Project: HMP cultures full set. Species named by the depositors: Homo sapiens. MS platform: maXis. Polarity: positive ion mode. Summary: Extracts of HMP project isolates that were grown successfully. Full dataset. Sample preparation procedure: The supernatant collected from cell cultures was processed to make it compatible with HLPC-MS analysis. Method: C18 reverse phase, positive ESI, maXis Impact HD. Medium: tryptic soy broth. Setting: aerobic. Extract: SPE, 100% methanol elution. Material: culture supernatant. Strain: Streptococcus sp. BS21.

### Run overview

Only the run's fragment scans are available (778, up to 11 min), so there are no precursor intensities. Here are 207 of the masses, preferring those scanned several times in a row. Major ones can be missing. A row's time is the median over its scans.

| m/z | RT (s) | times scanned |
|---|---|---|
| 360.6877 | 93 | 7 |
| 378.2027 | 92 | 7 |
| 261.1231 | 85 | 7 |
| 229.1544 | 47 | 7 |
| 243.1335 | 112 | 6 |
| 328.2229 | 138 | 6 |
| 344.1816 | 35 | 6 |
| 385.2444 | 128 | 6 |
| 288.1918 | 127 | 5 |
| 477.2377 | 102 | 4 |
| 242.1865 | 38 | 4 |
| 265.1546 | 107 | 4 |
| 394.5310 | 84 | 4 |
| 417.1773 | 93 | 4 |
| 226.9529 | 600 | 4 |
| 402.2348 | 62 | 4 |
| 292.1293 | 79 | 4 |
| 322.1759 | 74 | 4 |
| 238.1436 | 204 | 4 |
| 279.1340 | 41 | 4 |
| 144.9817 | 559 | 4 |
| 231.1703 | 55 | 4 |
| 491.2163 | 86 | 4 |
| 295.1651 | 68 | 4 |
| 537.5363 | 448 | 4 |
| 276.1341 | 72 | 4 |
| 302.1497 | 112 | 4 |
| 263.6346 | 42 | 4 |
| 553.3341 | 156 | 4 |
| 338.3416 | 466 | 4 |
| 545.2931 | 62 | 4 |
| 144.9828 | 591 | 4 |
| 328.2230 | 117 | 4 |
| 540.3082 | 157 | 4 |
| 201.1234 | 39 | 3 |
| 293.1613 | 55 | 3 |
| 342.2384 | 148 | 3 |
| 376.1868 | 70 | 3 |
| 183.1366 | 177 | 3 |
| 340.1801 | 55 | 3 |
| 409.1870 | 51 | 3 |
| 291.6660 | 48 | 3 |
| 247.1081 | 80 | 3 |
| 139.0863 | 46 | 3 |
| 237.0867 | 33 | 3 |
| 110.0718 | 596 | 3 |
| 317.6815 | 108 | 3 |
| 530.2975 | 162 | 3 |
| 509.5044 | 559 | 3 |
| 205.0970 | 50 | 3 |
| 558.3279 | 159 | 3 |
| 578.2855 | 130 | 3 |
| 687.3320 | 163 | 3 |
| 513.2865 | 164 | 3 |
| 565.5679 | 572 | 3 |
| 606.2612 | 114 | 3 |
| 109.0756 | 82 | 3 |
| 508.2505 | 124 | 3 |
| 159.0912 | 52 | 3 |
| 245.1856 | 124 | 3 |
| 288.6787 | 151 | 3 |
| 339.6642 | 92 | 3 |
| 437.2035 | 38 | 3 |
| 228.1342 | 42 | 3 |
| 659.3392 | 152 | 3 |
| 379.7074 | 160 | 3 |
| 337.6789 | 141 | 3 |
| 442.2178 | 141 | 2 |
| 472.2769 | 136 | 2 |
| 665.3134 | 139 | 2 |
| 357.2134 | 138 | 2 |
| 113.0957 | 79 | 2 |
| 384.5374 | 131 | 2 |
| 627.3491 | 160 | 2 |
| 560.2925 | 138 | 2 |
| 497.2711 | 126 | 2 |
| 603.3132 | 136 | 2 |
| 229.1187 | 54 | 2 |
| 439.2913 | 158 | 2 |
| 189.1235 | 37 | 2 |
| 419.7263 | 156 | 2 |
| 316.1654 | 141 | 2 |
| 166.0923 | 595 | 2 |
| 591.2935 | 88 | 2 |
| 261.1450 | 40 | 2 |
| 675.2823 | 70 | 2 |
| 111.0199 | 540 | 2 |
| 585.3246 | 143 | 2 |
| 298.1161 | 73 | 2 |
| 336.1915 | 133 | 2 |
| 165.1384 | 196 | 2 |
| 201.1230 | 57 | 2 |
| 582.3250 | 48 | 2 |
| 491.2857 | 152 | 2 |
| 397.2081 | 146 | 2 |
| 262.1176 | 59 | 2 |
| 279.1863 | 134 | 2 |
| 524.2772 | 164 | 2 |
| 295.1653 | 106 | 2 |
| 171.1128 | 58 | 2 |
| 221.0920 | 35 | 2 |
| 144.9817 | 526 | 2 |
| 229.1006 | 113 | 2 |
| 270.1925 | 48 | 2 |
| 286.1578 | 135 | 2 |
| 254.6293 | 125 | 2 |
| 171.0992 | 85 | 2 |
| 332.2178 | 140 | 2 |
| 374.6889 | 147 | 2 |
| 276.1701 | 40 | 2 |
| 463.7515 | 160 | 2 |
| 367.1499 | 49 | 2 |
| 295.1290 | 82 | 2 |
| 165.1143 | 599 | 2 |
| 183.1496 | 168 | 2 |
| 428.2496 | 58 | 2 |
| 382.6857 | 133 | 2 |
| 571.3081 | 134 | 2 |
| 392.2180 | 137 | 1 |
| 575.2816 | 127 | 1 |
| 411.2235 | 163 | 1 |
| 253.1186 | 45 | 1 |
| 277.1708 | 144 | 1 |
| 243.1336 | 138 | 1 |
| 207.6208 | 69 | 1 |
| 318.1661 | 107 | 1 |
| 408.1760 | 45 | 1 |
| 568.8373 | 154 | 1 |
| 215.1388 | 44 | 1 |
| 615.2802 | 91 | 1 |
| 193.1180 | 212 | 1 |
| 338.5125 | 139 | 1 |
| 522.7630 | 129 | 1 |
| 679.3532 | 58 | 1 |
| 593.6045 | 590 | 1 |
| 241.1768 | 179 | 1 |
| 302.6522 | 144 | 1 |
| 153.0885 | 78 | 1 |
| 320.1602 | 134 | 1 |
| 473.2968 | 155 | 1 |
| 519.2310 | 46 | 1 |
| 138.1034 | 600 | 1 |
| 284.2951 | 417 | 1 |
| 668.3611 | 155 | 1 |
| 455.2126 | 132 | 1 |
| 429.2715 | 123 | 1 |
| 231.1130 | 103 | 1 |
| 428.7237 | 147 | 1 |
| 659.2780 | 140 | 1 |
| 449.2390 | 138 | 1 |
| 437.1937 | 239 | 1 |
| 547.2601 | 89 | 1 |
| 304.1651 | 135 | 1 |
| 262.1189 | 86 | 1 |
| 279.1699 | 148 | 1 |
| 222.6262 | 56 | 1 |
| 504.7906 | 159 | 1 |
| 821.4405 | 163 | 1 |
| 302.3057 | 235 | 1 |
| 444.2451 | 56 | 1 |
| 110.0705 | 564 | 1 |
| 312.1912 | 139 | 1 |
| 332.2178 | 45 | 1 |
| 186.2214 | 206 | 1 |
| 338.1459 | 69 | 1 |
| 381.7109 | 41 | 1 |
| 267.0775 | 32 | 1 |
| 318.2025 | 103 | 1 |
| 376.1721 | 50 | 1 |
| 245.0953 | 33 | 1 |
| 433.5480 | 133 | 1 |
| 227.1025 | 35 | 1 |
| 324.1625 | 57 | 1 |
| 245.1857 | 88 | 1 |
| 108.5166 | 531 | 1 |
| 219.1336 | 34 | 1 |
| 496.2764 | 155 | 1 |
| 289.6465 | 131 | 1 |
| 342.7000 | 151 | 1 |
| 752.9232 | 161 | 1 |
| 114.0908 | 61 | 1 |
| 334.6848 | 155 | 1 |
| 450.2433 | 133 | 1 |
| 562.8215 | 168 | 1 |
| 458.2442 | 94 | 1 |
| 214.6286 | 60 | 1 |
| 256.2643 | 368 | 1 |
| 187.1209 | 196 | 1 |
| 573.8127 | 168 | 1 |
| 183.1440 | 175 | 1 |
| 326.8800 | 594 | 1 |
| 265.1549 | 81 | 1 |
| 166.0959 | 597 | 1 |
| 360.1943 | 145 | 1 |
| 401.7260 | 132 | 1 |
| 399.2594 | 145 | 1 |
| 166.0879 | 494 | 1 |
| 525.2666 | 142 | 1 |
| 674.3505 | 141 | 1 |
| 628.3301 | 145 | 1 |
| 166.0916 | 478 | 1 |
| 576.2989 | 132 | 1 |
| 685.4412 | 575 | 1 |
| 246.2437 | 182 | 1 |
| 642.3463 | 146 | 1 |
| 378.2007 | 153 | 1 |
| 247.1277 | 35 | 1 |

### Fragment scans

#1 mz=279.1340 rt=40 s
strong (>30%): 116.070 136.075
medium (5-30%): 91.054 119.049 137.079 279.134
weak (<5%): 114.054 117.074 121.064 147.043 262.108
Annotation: tyrosyl-proline, C14H18N2O4, [M+H]+, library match (level 2). SMILES NC(Cc1ccc(O)cc1)C(=O)N1CCCC1C(=O)O. (Organic acids and derivatives / Carboxylic acids and derivatives).
Fragment ions:
- 279.134 precursor
- 262.108 C14H16NO4+ (loss of NH3)
- 147.043 C9H7O2+
- 136.075 C8H10NO+ tyrosine immonium
- 121.064 C8H9O+
- 119.049 C8H7O+
- 116.070 C5H10NO2+
- 114.054 C5H8NO2+
- 91.054 C7H7+ benzyl/tropylium

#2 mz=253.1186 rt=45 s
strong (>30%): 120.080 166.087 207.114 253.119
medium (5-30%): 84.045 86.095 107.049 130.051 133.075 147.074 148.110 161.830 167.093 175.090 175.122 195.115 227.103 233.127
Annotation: [M+H]+ of C12H16N2O4; probably Ser-phe, NC(CO)C(=O)NC(Cc1ccccc1)C(=O)O or a near isomer. Likely class: Carboxylic acids and derivatives.
Fragment ions:
- 253.119 precursor
- 227.103 C10H15N2O4+ (loss of C2H2)
- 207.114 C11H15N2O2+ (loss of CH2O2)
- 175.122 C11H15N2+ (loss of CH2O4)
- 166.087 C9H12NO2+ (loss of C3H5NO2)
- 133.075 C8H9N2+
- 120.080 C8H10N+
- 107.049 C7H7O+
- 86.095 C5H12N+
- 84.045 C4H6NO+

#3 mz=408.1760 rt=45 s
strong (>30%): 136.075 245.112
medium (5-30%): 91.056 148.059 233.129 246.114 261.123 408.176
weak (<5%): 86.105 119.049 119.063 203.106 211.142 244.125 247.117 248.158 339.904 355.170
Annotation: [M+H]+ of C19H25N3O7; probably Tyr-Pro-Glu, NC(Cc1ccc(O)cc1)C(=O)N1CCCC1C(=O)NC(CCC(=O)O)C(=O)O or a near isomer. Likely class: Polypeptides.
Fragment ions:
- 408.176 precursor
- 261.123 C14H17N2O3+
- 245.112 C10H17N2O5+
- 233.129 C13H17N2O2+
- 148.059 C5H10NO4+
- 136.075 C8H10NO+

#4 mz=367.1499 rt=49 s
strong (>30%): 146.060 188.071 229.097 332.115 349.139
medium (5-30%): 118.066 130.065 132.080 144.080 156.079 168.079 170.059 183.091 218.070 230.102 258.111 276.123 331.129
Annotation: [M+H]+ of C17H22N2O7; probably 1-beta-D-Glucopyranosyl-L-tryptophan, NC(Cc1cn(C2OC(CO)C(O)C(O)C2O)c2ccccc12)C(=O)O or a near isomer.
Fragment ions:
- 349.139 C17H21N2O6+ (loss of H2O)
- 331.129 C17H19N2O5+ (loss of 2 H2O)
- 276.123 C15H18NO4+ (loss of C2H5NO3)
- 258.111 C15H16NO3+
- 229.097 C13H13N2O2+
- 188.071 C11H10NO2+
- 183.091 C12H11N2+
- 170.059 C11H8NO+
- 168.079 C12H10N+
- 156.079 C11H10N+
- 146.060 C9H8NO+
- 144.080 C10H10N+
- 132.080 C9H10N+
- 130.065 C9H8N+

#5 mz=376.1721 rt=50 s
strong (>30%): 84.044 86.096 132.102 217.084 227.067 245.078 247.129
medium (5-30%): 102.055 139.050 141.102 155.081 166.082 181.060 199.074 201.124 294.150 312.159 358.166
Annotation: Tentatively Glu-Asp-Ile, CCC(C)C(NC(=O)C(CC(=O)O)NC(=O)C(N)CCC(=O)O)C(=O)O or a related isomer (C15H25N3O8, [M+H]+). Likely class: Polypeptides.
Structure candidates for C15H25N3O8 [M+H]+, most likely first:
- Glu-Asp-Ile, CCC(C)C(NC(=O)C(CC(=O)O)NC(=O)C(N)CCC(=O)O)C(=O)O: 0.28
- Glu-Asp-Leu, CC(C)CC(NC(=O)C(CC(=O)O)NC(=O)C(N)CCC(=O)O)C(=O)O: 0.05
- something else: 0.67
Fragment ions:
- 247.129 C10H19N2O5+
- 245.078 C9H13N2O6+
- 227.067 C9H11N2O5+
- 201.124 C9H17N2O3+
- 199.074 C13H11O2+
- 181.060 C8H9N2O3+
- 166.082 C4H12N3O4+
- 155.081 C7H11N2O2+
- 141.102 C7H13N2O+
- 139.050 C6H7N2O2+
- 132.102 C6H14NO2+
- 102.055 C4H8NO2+
- 86.096 C5H12N+
- 84.044 C4H6NO+

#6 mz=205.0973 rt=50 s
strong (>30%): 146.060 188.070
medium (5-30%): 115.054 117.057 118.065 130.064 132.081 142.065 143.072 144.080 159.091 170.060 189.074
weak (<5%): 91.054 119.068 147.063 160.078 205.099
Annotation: [M+H]+, C11H12N2O2, NC(Cc1c[nH]c2ccccc12)C(=O)O, Tryptophan [level 2]. Class: Indoles and derivatives.
Fragment ions:
- 205.099 precursor
- 188.070 C11H10NO2+ (loss of NH3)
- 170.060 C11H8NO+ (loss of H2O + NH3)
- 159.091 C10H11N2+ tryptophan immonium
- 146.060 C9H8NO+ (loss of C2H5NO)
- 144.080 C10H10N+ (loss of CH3NO2)
- 143.072 C10H9N+•
- 142.065 C10H8N+ (loss of CH5NO2)
- 132.081 C9H10N+ (loss of C2H3NO2)
- 130.064 C9H8N+ indolylmethyl (quinolinium)
- 118.065 C8H8N+ (loss of C3H5NO2)
- 115.054 C9H7+ (loss of C2H6N2O2)
- 91.054 C7H7+

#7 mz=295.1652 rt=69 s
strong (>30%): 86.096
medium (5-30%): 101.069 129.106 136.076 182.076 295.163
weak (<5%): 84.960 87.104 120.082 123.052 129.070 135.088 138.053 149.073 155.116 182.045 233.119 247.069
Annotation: Tentatively H-Leu-Tyr-OH, CC(C)CC(N)C(=O)NC(Cc1ccc(O)cc1)C(=O)O or a related isomer (C15H22N2O4, [M+H]+). Likely class: Carboxylic acids and derivatives.
Fragment ions:
- 295.163 precursor
- 182.045 C8H8NO4+
- 136.076 C8H10NO+
- 101.069 C4H9N2O+
- 86.096 C5H12N+

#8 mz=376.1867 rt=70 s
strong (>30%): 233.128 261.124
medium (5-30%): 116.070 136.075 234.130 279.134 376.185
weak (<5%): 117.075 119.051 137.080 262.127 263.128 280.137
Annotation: [M+H]+ of C19H25N3O5; probably Pro-Tyr-Pro, O=C(NC(Cc1ccc(O)cc1)C(=O)N1CCCC1C(=O)O)C1CCCN1 or a near isomer.
Fragment ions:
- 376.185 precursor
- 279.134 C14H19N2O4+ (loss of C5H7NO)
- 261.124 C14H17N2O3+
- 233.128 C13H17N2O2+
- 136.075 C8H10NO+
- 116.070 C5H10NO2+

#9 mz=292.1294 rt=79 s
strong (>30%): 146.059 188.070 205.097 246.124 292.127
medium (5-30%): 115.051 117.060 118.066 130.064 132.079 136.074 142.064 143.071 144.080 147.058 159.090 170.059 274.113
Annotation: [M+H]+ of C14H17N3O4; probably NC(CO)C(=O)NC(Cc1c[nH]c2ccccc12)C(=O)O or a near isomer. Likely class: Carboxylic acids and derivatives.
Fragment ions:
- 292.127 precursor
- 246.124 C13H16N3O2+ (loss of CH2O2)
- 205.097 C11H13N2O2+ (loss of C3H5NO2)
- 188.070 C11H10NO2+
- 170.059 C11H8NO+
- 159.090 C10H11N2+
- 146.059 C9H8NO+
- 144.080 C10H10N+
- 142.064 C10H8N+
- 136.074 C8H10NO+
- 130.064 C9H8N+
- 118.066 C8H8N+
- 115.051 C4H7N2O2+

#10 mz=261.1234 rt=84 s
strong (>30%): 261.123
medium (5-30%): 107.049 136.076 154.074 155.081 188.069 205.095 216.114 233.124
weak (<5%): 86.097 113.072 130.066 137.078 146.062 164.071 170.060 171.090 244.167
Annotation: [M+H]+ of C14H16N2O3: cyclo(tyrosyl-prolyl), O=C1NC(Cc2ccc(O)cc2)C(=O)N2CCCC12, or an isomer much like it. Likely class: Carboxylic acids and derivatives.
Fragment ions:
- 261.123 precursor
- 205.095 C11H13N2O2+ (loss of C3H4O)
- 171.090 C11H11N2+ (loss of C3H6O3)
- 170.060 C11H8NO+ (loss of C3H9NO2)
- 164.071 C9H10NO2+ (loss of C5H7NO)
- 155.081 C7H11N2O2+
- 154.074 C7H10N2O2+•
- 136.076 C8H10NO+
- 130.066 C9H8N+
- 107.049 C7H7O+
- 86.097 C5H12N+

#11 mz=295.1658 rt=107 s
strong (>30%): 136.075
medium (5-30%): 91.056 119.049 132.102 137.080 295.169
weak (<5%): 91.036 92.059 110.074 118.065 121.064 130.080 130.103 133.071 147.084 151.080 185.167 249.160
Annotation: Formula C15H22N2O4, ion [M+H]+. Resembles H-Tyr-Leu-OH (CC(C)CC(NC(=O)C(N)Cc1ccc(O)cc1)C(=O)O) but not peak for peak; possibly an isomer. The spectrum does not separate it from H-Tyr-Ile-OH (CCC(C)C(NC(=O)C(N)Cc1ccc(O)cc1)C(=O)O). Compound class: Organic acids and derivatives > Carboxylic acids and derivatives.
Fragment ions:
- 249.160 C14H21N2O2+ (loss of CH2O2)
- 136.075 C8H10NO+
- 132.102 C6H14NO2+
- 121.064 C8H9O+
- 119.049 C8H7O+

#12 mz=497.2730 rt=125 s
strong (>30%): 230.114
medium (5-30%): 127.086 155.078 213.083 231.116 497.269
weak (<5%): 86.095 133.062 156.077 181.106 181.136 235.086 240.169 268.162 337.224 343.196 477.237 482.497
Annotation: Tentatively CCC(C)C(NC(=O)C1CCCN1C(=O)CN)C(=O)N1CCCC1C(=O)NC(CC(N)=O)C(=O)O or a related isomer (C22H36N6O7, [M+H]+). Likely class: Polypeptides.
Fragment ions:
- 497.269 precursor
- 268.162 C8H22N5O5+
- 230.114 C9H16N3O4+
- 213.083 C4H13N4O6+
- 127.086 C6H11N2O+

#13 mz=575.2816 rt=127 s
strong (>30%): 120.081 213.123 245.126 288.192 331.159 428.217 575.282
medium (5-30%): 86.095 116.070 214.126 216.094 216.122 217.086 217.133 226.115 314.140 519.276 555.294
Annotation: Tentatively NC(=O)CCC(NC(=O)C1CCCN1C(=O)C1CCCN1C(=O)C(N)Cc1ccccc1)C(=O)NC(CO)C(=O)O or a related isomer (C27H38N6O8, [M+H]+).
Fragment ions:
- 575.282 precursor
- 519.276 C26H39N4O7+ (loss of CN2O)
- 428.217 C23H30N3O5+
- 226.115 C5H16N5O5+
- 217.133 C13H17N2O+
- 217.086 C13H13O3+
- 216.122 C10H18NO4+
- 213.123 C10H17N2O3+
- 120.081 C8H10N+
- 116.070 C5H10NO2+

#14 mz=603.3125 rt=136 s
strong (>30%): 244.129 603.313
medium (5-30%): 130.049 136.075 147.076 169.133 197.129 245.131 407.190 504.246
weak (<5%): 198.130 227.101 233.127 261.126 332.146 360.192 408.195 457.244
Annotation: [M+H]+ of C29H42N6O8; probably CC(C)C(N)C(=O)N1CCCC1C(=O)NC(Cc1ccc(O)cc1)C(=O)N1CCCC1C(=O)NC(CCC(N)=O)C(=O)O or a near isomer. Likely class: Polypeptides.
Fragment ions:
- 603.313 precursor
- 504.246 C24H34N5O7+ (loss of C5H9NO)
- 360.192 C19H26N3O4+
- 244.129 C10H18N3O4+
- 233.127 C13H17N2O2+
- 197.129 C10H17N2O2+
- 169.133 C9H17N2O+
- 147.076 C5H11N2O3+
- 136.075 C8H10NO+
- 130.049 C5H8NO3+

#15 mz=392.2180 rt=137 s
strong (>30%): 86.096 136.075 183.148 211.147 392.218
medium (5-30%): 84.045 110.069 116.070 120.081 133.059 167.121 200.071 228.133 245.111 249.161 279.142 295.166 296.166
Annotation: Tentatively Pro-Leu-Tyr, CC(C)CC(NC(=O)C1CCCN1)C(=O)NC(Cc1ccc(O)cc1)C(=O)O or a related isomer (C20H29N3O5, [M+H]+).
Structure candidates for C20H29N3O5 [M+H]+, most likely first:
- Pro-Leu-Tyr, CC(C)CC(NC(=O)C1CCCN1)C(=O)NC(Cc1ccc(O)cc1)C(=O)O: 0.13
- Pro-Ile-Tyr, CCC(C)C(NC(=O)C1CCCN1)C(=O)NC(Cc1ccc(O)cc1)C(=O)O: 0.07
- something else: 0.80
Fragment ions:
- 392.218 precursor
- 296.166 C19H22NO2+
- 295.166 C15H23N2O4+ (loss of C5H7NO)
- 249.161 C14H21N2O2+
- 245.111 C10H17N2O5+
- 228.133 C10H18N3O3+
- 211.147 C16H19+
- 200.071 C12H10NO2+
- 183.148 C10H19N2O+
- 136.075 C8H10NO+
- 120.081 C8H10N+
- 116.070 C5H10NO2+
- 86.096 C5H12N+
- 84.045 C4H6NO+

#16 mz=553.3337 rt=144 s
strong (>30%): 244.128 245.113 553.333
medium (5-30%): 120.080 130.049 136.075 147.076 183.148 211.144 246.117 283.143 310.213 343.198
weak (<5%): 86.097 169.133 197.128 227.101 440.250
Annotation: Tentatively CC(C)CC(N)C(=O)N1CCCC1C(=O)NC(C(=O)N1CCCC1C(=O)NC(CCC(N)=O)C(=O)O)C(C)C or a related isomer (C26H44N6O7, [M+H]+).
Fragment ions:
- 553.333 precursor
- 343.198 C15H27N4O5+
- 283.143 C17H19N2O2+
- 244.128 C10H18N3O4+
- 227.101 C10H15N2O4+
- 211.144 C11H19N2O2+
- 183.148 C10H19N2O+
- 147.076 C5H11N2O3+
- 136.075 C8H10NO+
- 130.049 C5H8NO3+
- 120.080 C8H10N+
- 86.097 C5H12N+

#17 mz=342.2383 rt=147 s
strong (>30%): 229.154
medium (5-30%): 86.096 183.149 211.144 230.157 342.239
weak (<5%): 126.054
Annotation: [M+H]+ of diprotin A (C17H31N3O4); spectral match. CCC(C)C(N)C(=O)N1CCCC1C(=O)NC(C(=O)O)C(C)CC A positional isomer or stereoisomer could give the same spectrum. (Organic acids and derivatives > Carboxylic acids and derivatives).
Fragment ions:
- 342.239 precursor
- 229.154 C11H21N2O3+
- 211.144 C11H19N2O2+
- 183.149 C10H19N2O+
- 126.054 C6H8NO2+
- 86.096 C5H12N+

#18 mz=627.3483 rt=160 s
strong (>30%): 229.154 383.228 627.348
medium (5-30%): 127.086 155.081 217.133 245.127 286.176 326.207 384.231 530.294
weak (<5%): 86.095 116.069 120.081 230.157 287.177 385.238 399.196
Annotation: Tentatively Isoleucine, L-prolyl-phenylalanyl-prolylglycyl-prolyl-, CCC(C)C(NC(=O)C1CCCN1C(=O)CNC(=O)C1CCCN1C(=O)C(Cc1ccccc1)NC(=O)C1CCCN1)C(=O)O or a related isomer (C32H46N6O7, [M+H]+). Likely class: Polypeptides.
Fragment ions:
- 627.348 precursor
- 530.294 C27H40N5O6+ (loss of C5H7NO)
- 399.196 C16H27N6O6+
- 383.228 C18H31N4O5+
- 326.207 C16H28N3O4+
- 286.176 C13H24N3O4+
- 245.127 C14H17N2O2+
- 229.154 C11H21N2O3+
- 217.133 C13H17N2O+
- 155.081 C7H11N2O2+
- 127.086 C6H11N2O+
- 120.081 C8H10N+

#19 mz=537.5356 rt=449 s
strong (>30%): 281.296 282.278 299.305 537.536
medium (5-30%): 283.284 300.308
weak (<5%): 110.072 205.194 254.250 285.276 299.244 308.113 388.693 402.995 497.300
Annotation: Tentatively N-[2-(hexadecanoylamino)ethyl]hexadecanamide, CCCCCCCCCCCCCCCC(=O)NCCNC(=O)CCCCCCCCCCCCCCC or a related isomer (C34H68N2O2, [M+H]+). Likely class: Fatty Acyls.
Fragment ions:
- 537.536 precursor
- 299.305 C18H39N2O+
- 282.278 C18H36NO+
- 281.296 C18H37N2+

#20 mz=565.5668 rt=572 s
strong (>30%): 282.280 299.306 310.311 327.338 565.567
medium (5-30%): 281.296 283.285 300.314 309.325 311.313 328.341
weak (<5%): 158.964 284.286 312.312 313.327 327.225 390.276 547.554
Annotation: [M+H]+ of C36H72N2O2; probably N-[2-(hexadecanoylamino)ethyl]octadecanamide, CCCCCCCCCCCCCCCCCC(=O)NCCNC(=O)CCCCCCCCCCCCCCC or a near isomer. Likely class: Fatty Acyls.
Fragment ions:
- 565.567 precursor
- 327.338 C20H43N2O+
- 310.311 C20H40NO+
- 309.325 C20H41N2+
- 299.306 C18H39N2O+
- 282.280 C18H36NO+
- 281.296 C18H37N2+

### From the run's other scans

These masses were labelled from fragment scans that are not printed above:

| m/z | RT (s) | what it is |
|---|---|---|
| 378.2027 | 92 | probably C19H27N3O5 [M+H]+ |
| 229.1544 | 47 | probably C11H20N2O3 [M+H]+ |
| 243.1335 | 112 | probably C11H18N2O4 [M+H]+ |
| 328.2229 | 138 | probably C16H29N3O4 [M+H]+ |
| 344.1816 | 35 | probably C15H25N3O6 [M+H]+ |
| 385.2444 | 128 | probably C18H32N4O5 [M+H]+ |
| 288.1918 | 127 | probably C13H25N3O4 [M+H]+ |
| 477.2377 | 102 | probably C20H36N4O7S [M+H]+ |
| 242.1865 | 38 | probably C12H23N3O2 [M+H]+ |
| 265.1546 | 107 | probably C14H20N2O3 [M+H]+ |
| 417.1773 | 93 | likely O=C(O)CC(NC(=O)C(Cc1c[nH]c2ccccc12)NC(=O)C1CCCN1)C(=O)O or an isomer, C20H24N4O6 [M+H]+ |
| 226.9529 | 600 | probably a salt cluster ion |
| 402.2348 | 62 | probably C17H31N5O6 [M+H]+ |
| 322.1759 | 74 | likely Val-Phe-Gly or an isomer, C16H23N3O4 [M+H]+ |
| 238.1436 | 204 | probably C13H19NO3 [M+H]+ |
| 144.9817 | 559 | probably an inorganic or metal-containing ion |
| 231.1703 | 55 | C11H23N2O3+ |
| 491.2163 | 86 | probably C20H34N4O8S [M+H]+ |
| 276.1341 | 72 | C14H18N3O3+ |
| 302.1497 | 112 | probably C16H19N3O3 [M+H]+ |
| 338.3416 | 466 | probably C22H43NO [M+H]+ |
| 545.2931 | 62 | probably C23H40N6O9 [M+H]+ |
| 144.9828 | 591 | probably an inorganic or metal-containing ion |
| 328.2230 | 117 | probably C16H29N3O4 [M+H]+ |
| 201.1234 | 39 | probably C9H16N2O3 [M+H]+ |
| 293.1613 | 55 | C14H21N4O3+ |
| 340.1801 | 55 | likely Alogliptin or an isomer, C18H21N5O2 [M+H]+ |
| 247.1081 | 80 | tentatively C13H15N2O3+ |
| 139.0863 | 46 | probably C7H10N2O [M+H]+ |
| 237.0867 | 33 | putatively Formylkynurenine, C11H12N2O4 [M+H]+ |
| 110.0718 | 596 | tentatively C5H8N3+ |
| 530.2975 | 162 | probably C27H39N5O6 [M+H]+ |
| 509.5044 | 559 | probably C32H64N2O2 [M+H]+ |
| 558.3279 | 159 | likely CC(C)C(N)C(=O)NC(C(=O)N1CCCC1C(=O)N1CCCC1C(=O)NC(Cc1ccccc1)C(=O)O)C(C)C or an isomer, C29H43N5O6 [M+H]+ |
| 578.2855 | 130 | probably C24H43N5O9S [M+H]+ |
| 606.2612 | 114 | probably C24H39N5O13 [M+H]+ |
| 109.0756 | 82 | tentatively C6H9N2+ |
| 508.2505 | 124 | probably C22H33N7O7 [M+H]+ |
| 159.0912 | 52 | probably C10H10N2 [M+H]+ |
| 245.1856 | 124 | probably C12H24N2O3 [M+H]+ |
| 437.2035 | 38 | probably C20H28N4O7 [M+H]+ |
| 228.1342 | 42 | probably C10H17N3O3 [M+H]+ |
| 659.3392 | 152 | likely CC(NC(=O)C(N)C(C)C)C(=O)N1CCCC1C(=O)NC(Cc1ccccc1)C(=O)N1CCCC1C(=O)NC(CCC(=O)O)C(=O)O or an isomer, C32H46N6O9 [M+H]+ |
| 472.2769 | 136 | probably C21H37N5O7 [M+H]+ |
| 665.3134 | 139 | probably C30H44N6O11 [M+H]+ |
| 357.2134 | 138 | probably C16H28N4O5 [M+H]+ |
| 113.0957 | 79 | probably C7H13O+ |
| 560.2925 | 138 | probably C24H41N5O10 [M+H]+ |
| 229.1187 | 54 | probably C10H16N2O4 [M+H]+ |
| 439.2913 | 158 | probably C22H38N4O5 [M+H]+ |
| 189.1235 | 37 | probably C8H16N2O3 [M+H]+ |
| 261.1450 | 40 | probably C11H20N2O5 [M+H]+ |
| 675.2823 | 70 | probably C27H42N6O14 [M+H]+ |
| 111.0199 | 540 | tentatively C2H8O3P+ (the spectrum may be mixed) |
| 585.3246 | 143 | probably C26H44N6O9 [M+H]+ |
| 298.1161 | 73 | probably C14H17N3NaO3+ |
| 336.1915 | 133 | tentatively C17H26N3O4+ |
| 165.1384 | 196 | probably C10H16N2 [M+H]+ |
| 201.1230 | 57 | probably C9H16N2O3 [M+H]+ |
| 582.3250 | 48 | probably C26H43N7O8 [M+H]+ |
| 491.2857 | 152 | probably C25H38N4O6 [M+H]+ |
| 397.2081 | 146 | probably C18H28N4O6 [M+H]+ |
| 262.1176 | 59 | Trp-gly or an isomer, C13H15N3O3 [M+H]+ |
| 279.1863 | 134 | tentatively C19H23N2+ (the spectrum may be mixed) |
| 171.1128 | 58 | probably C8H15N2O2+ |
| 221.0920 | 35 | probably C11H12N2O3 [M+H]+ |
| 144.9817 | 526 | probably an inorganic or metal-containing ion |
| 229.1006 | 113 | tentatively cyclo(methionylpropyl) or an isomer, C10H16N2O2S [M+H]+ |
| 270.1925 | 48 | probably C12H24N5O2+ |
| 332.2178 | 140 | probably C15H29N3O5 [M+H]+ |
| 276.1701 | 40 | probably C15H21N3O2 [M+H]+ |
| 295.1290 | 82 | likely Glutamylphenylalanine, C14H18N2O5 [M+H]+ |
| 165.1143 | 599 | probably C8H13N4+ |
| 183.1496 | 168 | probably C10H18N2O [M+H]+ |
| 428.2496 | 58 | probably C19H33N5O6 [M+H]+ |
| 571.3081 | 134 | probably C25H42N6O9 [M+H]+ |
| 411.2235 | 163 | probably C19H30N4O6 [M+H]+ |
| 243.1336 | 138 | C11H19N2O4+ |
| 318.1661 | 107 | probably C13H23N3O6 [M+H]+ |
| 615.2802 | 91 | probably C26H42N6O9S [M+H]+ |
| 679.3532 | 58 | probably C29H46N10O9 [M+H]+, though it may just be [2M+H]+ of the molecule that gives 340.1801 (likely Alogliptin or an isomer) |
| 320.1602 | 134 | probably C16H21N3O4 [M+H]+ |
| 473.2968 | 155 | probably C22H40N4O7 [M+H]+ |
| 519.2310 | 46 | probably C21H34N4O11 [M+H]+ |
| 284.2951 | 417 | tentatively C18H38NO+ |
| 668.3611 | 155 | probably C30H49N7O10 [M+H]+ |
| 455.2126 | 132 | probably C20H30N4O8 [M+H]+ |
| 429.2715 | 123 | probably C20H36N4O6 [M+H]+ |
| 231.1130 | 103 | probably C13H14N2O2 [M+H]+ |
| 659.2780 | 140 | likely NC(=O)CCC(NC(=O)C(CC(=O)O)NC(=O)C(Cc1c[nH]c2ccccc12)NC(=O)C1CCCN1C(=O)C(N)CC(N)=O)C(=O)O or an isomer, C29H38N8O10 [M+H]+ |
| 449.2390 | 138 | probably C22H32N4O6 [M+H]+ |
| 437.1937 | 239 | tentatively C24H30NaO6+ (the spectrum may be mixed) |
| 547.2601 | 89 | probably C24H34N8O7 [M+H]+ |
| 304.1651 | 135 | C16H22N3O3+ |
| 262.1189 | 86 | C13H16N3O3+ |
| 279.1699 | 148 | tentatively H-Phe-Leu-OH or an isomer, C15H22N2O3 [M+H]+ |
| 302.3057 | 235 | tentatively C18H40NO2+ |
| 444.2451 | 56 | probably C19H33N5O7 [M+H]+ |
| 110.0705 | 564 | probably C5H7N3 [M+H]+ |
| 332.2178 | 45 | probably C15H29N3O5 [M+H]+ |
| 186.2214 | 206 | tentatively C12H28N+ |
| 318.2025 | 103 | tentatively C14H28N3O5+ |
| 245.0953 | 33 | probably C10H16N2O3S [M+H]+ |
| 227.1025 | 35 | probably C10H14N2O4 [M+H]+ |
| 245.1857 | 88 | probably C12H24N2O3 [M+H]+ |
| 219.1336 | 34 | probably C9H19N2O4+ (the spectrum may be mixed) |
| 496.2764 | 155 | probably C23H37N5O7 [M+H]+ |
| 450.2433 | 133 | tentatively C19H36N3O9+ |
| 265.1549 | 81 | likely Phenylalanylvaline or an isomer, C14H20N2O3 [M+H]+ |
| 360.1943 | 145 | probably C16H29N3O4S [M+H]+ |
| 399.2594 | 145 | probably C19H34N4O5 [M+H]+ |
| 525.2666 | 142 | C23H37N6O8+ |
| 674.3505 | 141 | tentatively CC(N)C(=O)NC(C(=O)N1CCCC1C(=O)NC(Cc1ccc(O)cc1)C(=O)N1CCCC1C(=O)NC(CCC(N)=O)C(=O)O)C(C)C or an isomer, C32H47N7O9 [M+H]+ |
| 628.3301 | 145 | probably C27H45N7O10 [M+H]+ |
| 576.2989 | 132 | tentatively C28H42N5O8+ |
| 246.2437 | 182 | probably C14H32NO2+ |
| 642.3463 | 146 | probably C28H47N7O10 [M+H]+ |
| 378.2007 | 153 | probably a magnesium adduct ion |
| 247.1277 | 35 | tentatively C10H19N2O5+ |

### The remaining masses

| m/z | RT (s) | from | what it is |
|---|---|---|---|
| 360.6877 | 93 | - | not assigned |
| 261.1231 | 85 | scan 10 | cyclo(tyrosyl-prolyl) or an isomer, C14H16N2O3 [M+H]+ |
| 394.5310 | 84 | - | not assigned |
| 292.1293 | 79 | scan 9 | likely NC(CO)C(=O)NC(Cc1c[nH]c2ccccc12)C(=O)O or an isomer, C14H17N3O4 [M+H]+ |
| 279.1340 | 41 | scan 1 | putatively tyrosyl-proline, C14H18N2O4 [M+H]+ |
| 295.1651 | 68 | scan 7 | tentatively H-Leu-Tyr-OH or an isomer, C15H22N2O4 [M+H]+ |
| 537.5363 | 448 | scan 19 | tentatively N-[2-(hexadecanoylamino)ethyl]hexadecanamide or an isomer, C34H68N2O2 [M+H]+, usually a lab contaminant |
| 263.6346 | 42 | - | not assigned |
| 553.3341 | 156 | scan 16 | tentatively CC(C)CC(N)C(=O)N1CCCC1C(=O)NC(C(=O)N1CCCC1C(=O)NC(CCC(N)=O)C(=O)O)C(C)C or an isomer, C26H44N6O7 [M+H]+ |
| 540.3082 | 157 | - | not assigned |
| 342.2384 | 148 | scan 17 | putatively diprotin A or an isomer, C17H31N3O4 [M+H]+ |
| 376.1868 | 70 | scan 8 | likely Pro-Tyr-Pro or an isomer, C19H25N3O5 [M+H]+ |
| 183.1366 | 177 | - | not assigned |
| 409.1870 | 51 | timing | probably [2M+H]+ of the molecule that gives 205.0970 (putatively Tryptophan) |
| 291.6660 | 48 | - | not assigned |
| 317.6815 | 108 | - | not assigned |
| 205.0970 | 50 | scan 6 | putatively Tryptophan, C11H12N2O2 [M+H]+ |
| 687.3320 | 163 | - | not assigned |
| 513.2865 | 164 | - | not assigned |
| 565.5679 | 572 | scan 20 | likely N-[2-(hexadecanoylamino)ethyl]octadecanamide or an isomer, C36H72N2O2 [M+H]+, usually a lab contaminant |
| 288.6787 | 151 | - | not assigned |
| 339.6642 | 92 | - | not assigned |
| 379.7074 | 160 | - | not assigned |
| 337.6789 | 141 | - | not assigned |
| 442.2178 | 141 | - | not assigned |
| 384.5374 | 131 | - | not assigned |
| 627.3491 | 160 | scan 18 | tentatively Isoleucine, L-prolyl-phenylalanyl-prolylglycyl-prolyl- or an isomer, C32H46N6O7 [M+H]+ |
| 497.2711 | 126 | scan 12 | tentatively CCC(C)C(NC(=O)C1CCCN1C(=O)CN)C(=O)N1CCCC1C(=O)NC(CC(N)=O)C(=O)O or an isomer, C22H36N6O7 [M+H]+ |
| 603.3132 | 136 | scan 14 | likely CC(C)C(N)C(=O)N1CCCC1C(=O)NC(Cc1ccc(O)cc1)C(=O)N1CCCC1C(=O)NC(CCC(N)=O)C(=O)O or an isomer, C29H42N6O8 [M+H]+ |
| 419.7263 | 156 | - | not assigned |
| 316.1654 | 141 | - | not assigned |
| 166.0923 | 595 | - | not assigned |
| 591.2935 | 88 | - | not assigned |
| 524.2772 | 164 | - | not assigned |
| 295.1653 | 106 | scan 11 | tentatively H-Tyr-Leu-OH or an isomer, C15H22N2O4 [M+H]+ |
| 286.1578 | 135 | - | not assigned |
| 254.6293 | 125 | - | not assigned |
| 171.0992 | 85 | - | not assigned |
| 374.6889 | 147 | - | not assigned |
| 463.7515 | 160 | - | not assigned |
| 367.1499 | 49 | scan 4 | likely 1-beta-D-Glucopyranosyl-L-tryptophan or an isomer, C17H22N2O7 [M+H]+ |
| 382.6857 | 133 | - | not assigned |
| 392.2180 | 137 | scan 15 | tentatively Pro-Leu-Tyr or an isomer, C20H29N3O5 [M+H]+ |
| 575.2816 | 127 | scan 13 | tentatively NC(=O)CCC(NC(=O)C1CCCN1C(=O)C1CCCN1C(=O)C(N)Cc1ccccc1)C(=O)NC(CO)C(=O)O or an isomer, C27H38N6O8 [M+H]+ |
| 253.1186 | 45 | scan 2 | likely Ser-phe or an isomer, C12H16N2O4 [M+H]+ |
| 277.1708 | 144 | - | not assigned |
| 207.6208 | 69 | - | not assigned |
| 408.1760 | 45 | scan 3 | likely Tyr-Pro-Glu or an isomer, C19H25N3O7 [M+H]+ |
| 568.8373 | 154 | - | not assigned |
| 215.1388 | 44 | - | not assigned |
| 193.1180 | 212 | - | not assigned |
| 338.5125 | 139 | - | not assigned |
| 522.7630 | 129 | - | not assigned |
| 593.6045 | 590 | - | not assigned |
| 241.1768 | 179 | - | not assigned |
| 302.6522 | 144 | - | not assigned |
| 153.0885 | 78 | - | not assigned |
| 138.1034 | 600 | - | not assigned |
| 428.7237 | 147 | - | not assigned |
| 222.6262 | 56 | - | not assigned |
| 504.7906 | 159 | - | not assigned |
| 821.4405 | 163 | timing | probably [2M+H]+ of the molecule that gives 411.2235 (C19H30N4O6) |
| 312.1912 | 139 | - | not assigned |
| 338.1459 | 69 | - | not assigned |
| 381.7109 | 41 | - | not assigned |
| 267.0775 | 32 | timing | probably [M+Na]+ of the molecule that gives 245.0953 (C10H16N2O3S) |
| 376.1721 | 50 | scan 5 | tentatively Glu-Asp-Ile or an isomer, C15H25N3O8 [M+H]+ |
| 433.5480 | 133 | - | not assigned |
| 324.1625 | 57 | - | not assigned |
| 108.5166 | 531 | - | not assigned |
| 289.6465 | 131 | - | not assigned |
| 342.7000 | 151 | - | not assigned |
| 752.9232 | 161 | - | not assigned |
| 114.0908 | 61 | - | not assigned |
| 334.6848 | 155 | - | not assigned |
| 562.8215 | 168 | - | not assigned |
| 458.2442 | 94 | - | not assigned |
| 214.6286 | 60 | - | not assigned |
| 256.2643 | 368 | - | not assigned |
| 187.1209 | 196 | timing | probably [M+Na]+ of the molecule that gives 165.1384 (C10H16N2) |
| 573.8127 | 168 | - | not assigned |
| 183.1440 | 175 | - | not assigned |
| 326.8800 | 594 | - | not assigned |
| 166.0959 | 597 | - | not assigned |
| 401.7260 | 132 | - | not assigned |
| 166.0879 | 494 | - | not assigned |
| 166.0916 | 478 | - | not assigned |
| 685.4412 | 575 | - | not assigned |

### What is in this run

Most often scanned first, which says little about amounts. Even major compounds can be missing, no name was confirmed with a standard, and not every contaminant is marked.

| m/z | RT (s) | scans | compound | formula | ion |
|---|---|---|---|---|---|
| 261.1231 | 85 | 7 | cyclo(tyrosyl-prolyl) or an isomer | C14H16N2O3 | [M+H]+ |
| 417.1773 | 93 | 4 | likely O=C(O)CC(NC(=O)C(Cc1c[nH]c2ccccc12)NC(=O)C1CCCN1)C(=O)O or an isomer | C20H24N4O6 | [M+H]+ |
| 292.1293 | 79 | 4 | likely NC(CO)C(=O)NC(Cc1c[nH]c2ccccc12)C(=O)O or an isomer | C14H17N3O4 | [M+H]+ |
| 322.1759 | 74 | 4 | likely Val-Phe-Gly or an isomer | C16H23N3O4 | [M+H]+ |
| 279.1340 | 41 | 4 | putatively tyrosyl-proline | C14H18N2O4 | [M+H]+ |
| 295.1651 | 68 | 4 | tentatively H-Leu-Tyr-OH or an isomer | C15H22N2O4 | [M+H]+ |
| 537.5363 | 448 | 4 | tentatively N-[2-(hexadecanoylamino)ethyl]hexadecanamide or an isomer, usually a lab contaminant | C34H68N2O2 | [M+H]+ |
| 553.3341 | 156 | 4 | tentatively CC(C)CC(N)C(=O)N1CCCC1C(=O)NC(C(=O)N1CCCC1C(=O)NC(CCC(N)=O)C(=O)O)C(C)C or an isomer | C26H44N6O7 | [M+H]+ |
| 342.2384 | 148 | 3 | putatively diprotin A or an isomer | C17H31N3O4 | [M+H]+ |
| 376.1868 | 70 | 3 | likely Pro-Tyr-Pro or an isomer | C19H25N3O5 | [M+H]+ |
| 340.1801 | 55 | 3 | likely Alogliptin or an isomer | C18H21N5O2 | [M+H]+ |
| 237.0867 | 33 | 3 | putatively Formylkynurenine | C11H12N2O4 | [M+H]+ |
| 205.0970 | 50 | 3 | putatively Tryptophan | C11H12N2O2 | [M+H]+ |
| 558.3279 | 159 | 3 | likely CC(C)C(N)C(=O)NC(C(=O)N1CCCC1C(=O)N1CCCC1C(=O)NC(Cc1ccccc1)C(=O)O)C(C)C or an isomer | C29H43N5O6 | [M+H]+ |
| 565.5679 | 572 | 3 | likely N-[2-(hexadecanoylamino)ethyl]octadecanamide or an isomer, usually a lab contaminant | C36H72N2O2 | [M+H]+ |
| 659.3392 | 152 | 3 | likely CC(NC(=O)C(N)C(C)C)C(=O)N1CCCC1C(=O)NC(Cc1ccccc1)C(=O)N1CCCC1C(=O)NC(CCC(=O)O)C(=O)O or an isomer | C32H46N6O9 | [M+H]+ |
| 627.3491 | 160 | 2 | tentatively Isoleucine, L-prolyl-phenylalanyl-prolylglycyl-prolyl- or an isomer | C32H46N6O7 | [M+H]+ |
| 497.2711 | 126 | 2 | tentatively CCC(C)C(NC(=O)C1CCCN1C(=O)CN)C(=O)N1CCCC1C(=O)NC(CC(N)=O)C(=O)O or an isomer | C22H36N6O7 | [M+H]+ |
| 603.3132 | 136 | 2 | likely CC(C)C(N)C(=O)N1CCCC1C(=O)NC(Cc1ccc(O)cc1)C(=O)N1CCCC1C(=O)NC(CCC(N)=O)C(=O)O or an isomer | C29H42N6O8 | [M+H]+ |
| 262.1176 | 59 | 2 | Trp-gly or an isomer | C13H15N3O3 | [M+H]+ |
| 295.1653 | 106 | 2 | tentatively H-Tyr-Leu-OH or an isomer | C15H22N2O4 | [M+H]+ |
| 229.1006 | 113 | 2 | tentatively cyclo(methionylpropyl) or an isomer | C10H16N2O2S | [M+H]+ |
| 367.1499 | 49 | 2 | likely 1-beta-D-Glucopyranosyl-L-tryptophan or an isomer | C17H22N2O7 | [M+H]+ |
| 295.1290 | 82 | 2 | likely Glutamylphenylalanine | C14H18N2O5 | [M+H]+ |
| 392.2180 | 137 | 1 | tentatively Pro-Leu-Tyr or an isomer | C20H29N3O5 | [M+H]+ |
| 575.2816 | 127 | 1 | tentatively NC(=O)CCC(NC(=O)C1CCCN1C(=O)C1CCCN1C(=O)C(N)Cc1ccccc1)C(=O)NC(CO)C(=O)O or an isomer | C27H38N6O8 | [M+H]+ |
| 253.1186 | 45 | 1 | likely Ser-phe or an isomer | C12H16N2O4 | [M+H]+ |
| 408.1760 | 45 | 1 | likely Tyr-Pro-Glu or an isomer | C19H25N3O7 | [M+H]+ |
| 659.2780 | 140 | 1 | likely NC(=O)CCC(NC(=O)C(CC(=O)O)NC(=O)C(Cc1c[nH]c2ccccc12)NC(=O)C1CCCN1C(=O)C(N)CC(N)=O)C(=O)O or an isomer | C29H38N8O10 | [M+H]+ |
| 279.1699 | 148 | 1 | tentatively H-Phe-Leu-OH or an isomer | C15H22N2O3 | [M+H]+ |
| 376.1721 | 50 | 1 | tentatively Glu-Asp-Ile or an isomer | C15H25N3O8 | [M+H]+ |
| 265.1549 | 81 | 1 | likely Phenylalanylvaline or an isomer | C14H20N2O3 | [M+H]+ |
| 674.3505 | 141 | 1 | tentatively CC(N)C(=O)NC(C(=O)N1CCCC1C(=O)NC(Cc1ccc(O)cc1)C(=O)N1CCCC1C(=O)NC(CCC(N)=O)C(=O)O)C(C)C or an isomer | C32H47N7O9 | [M+H]+ |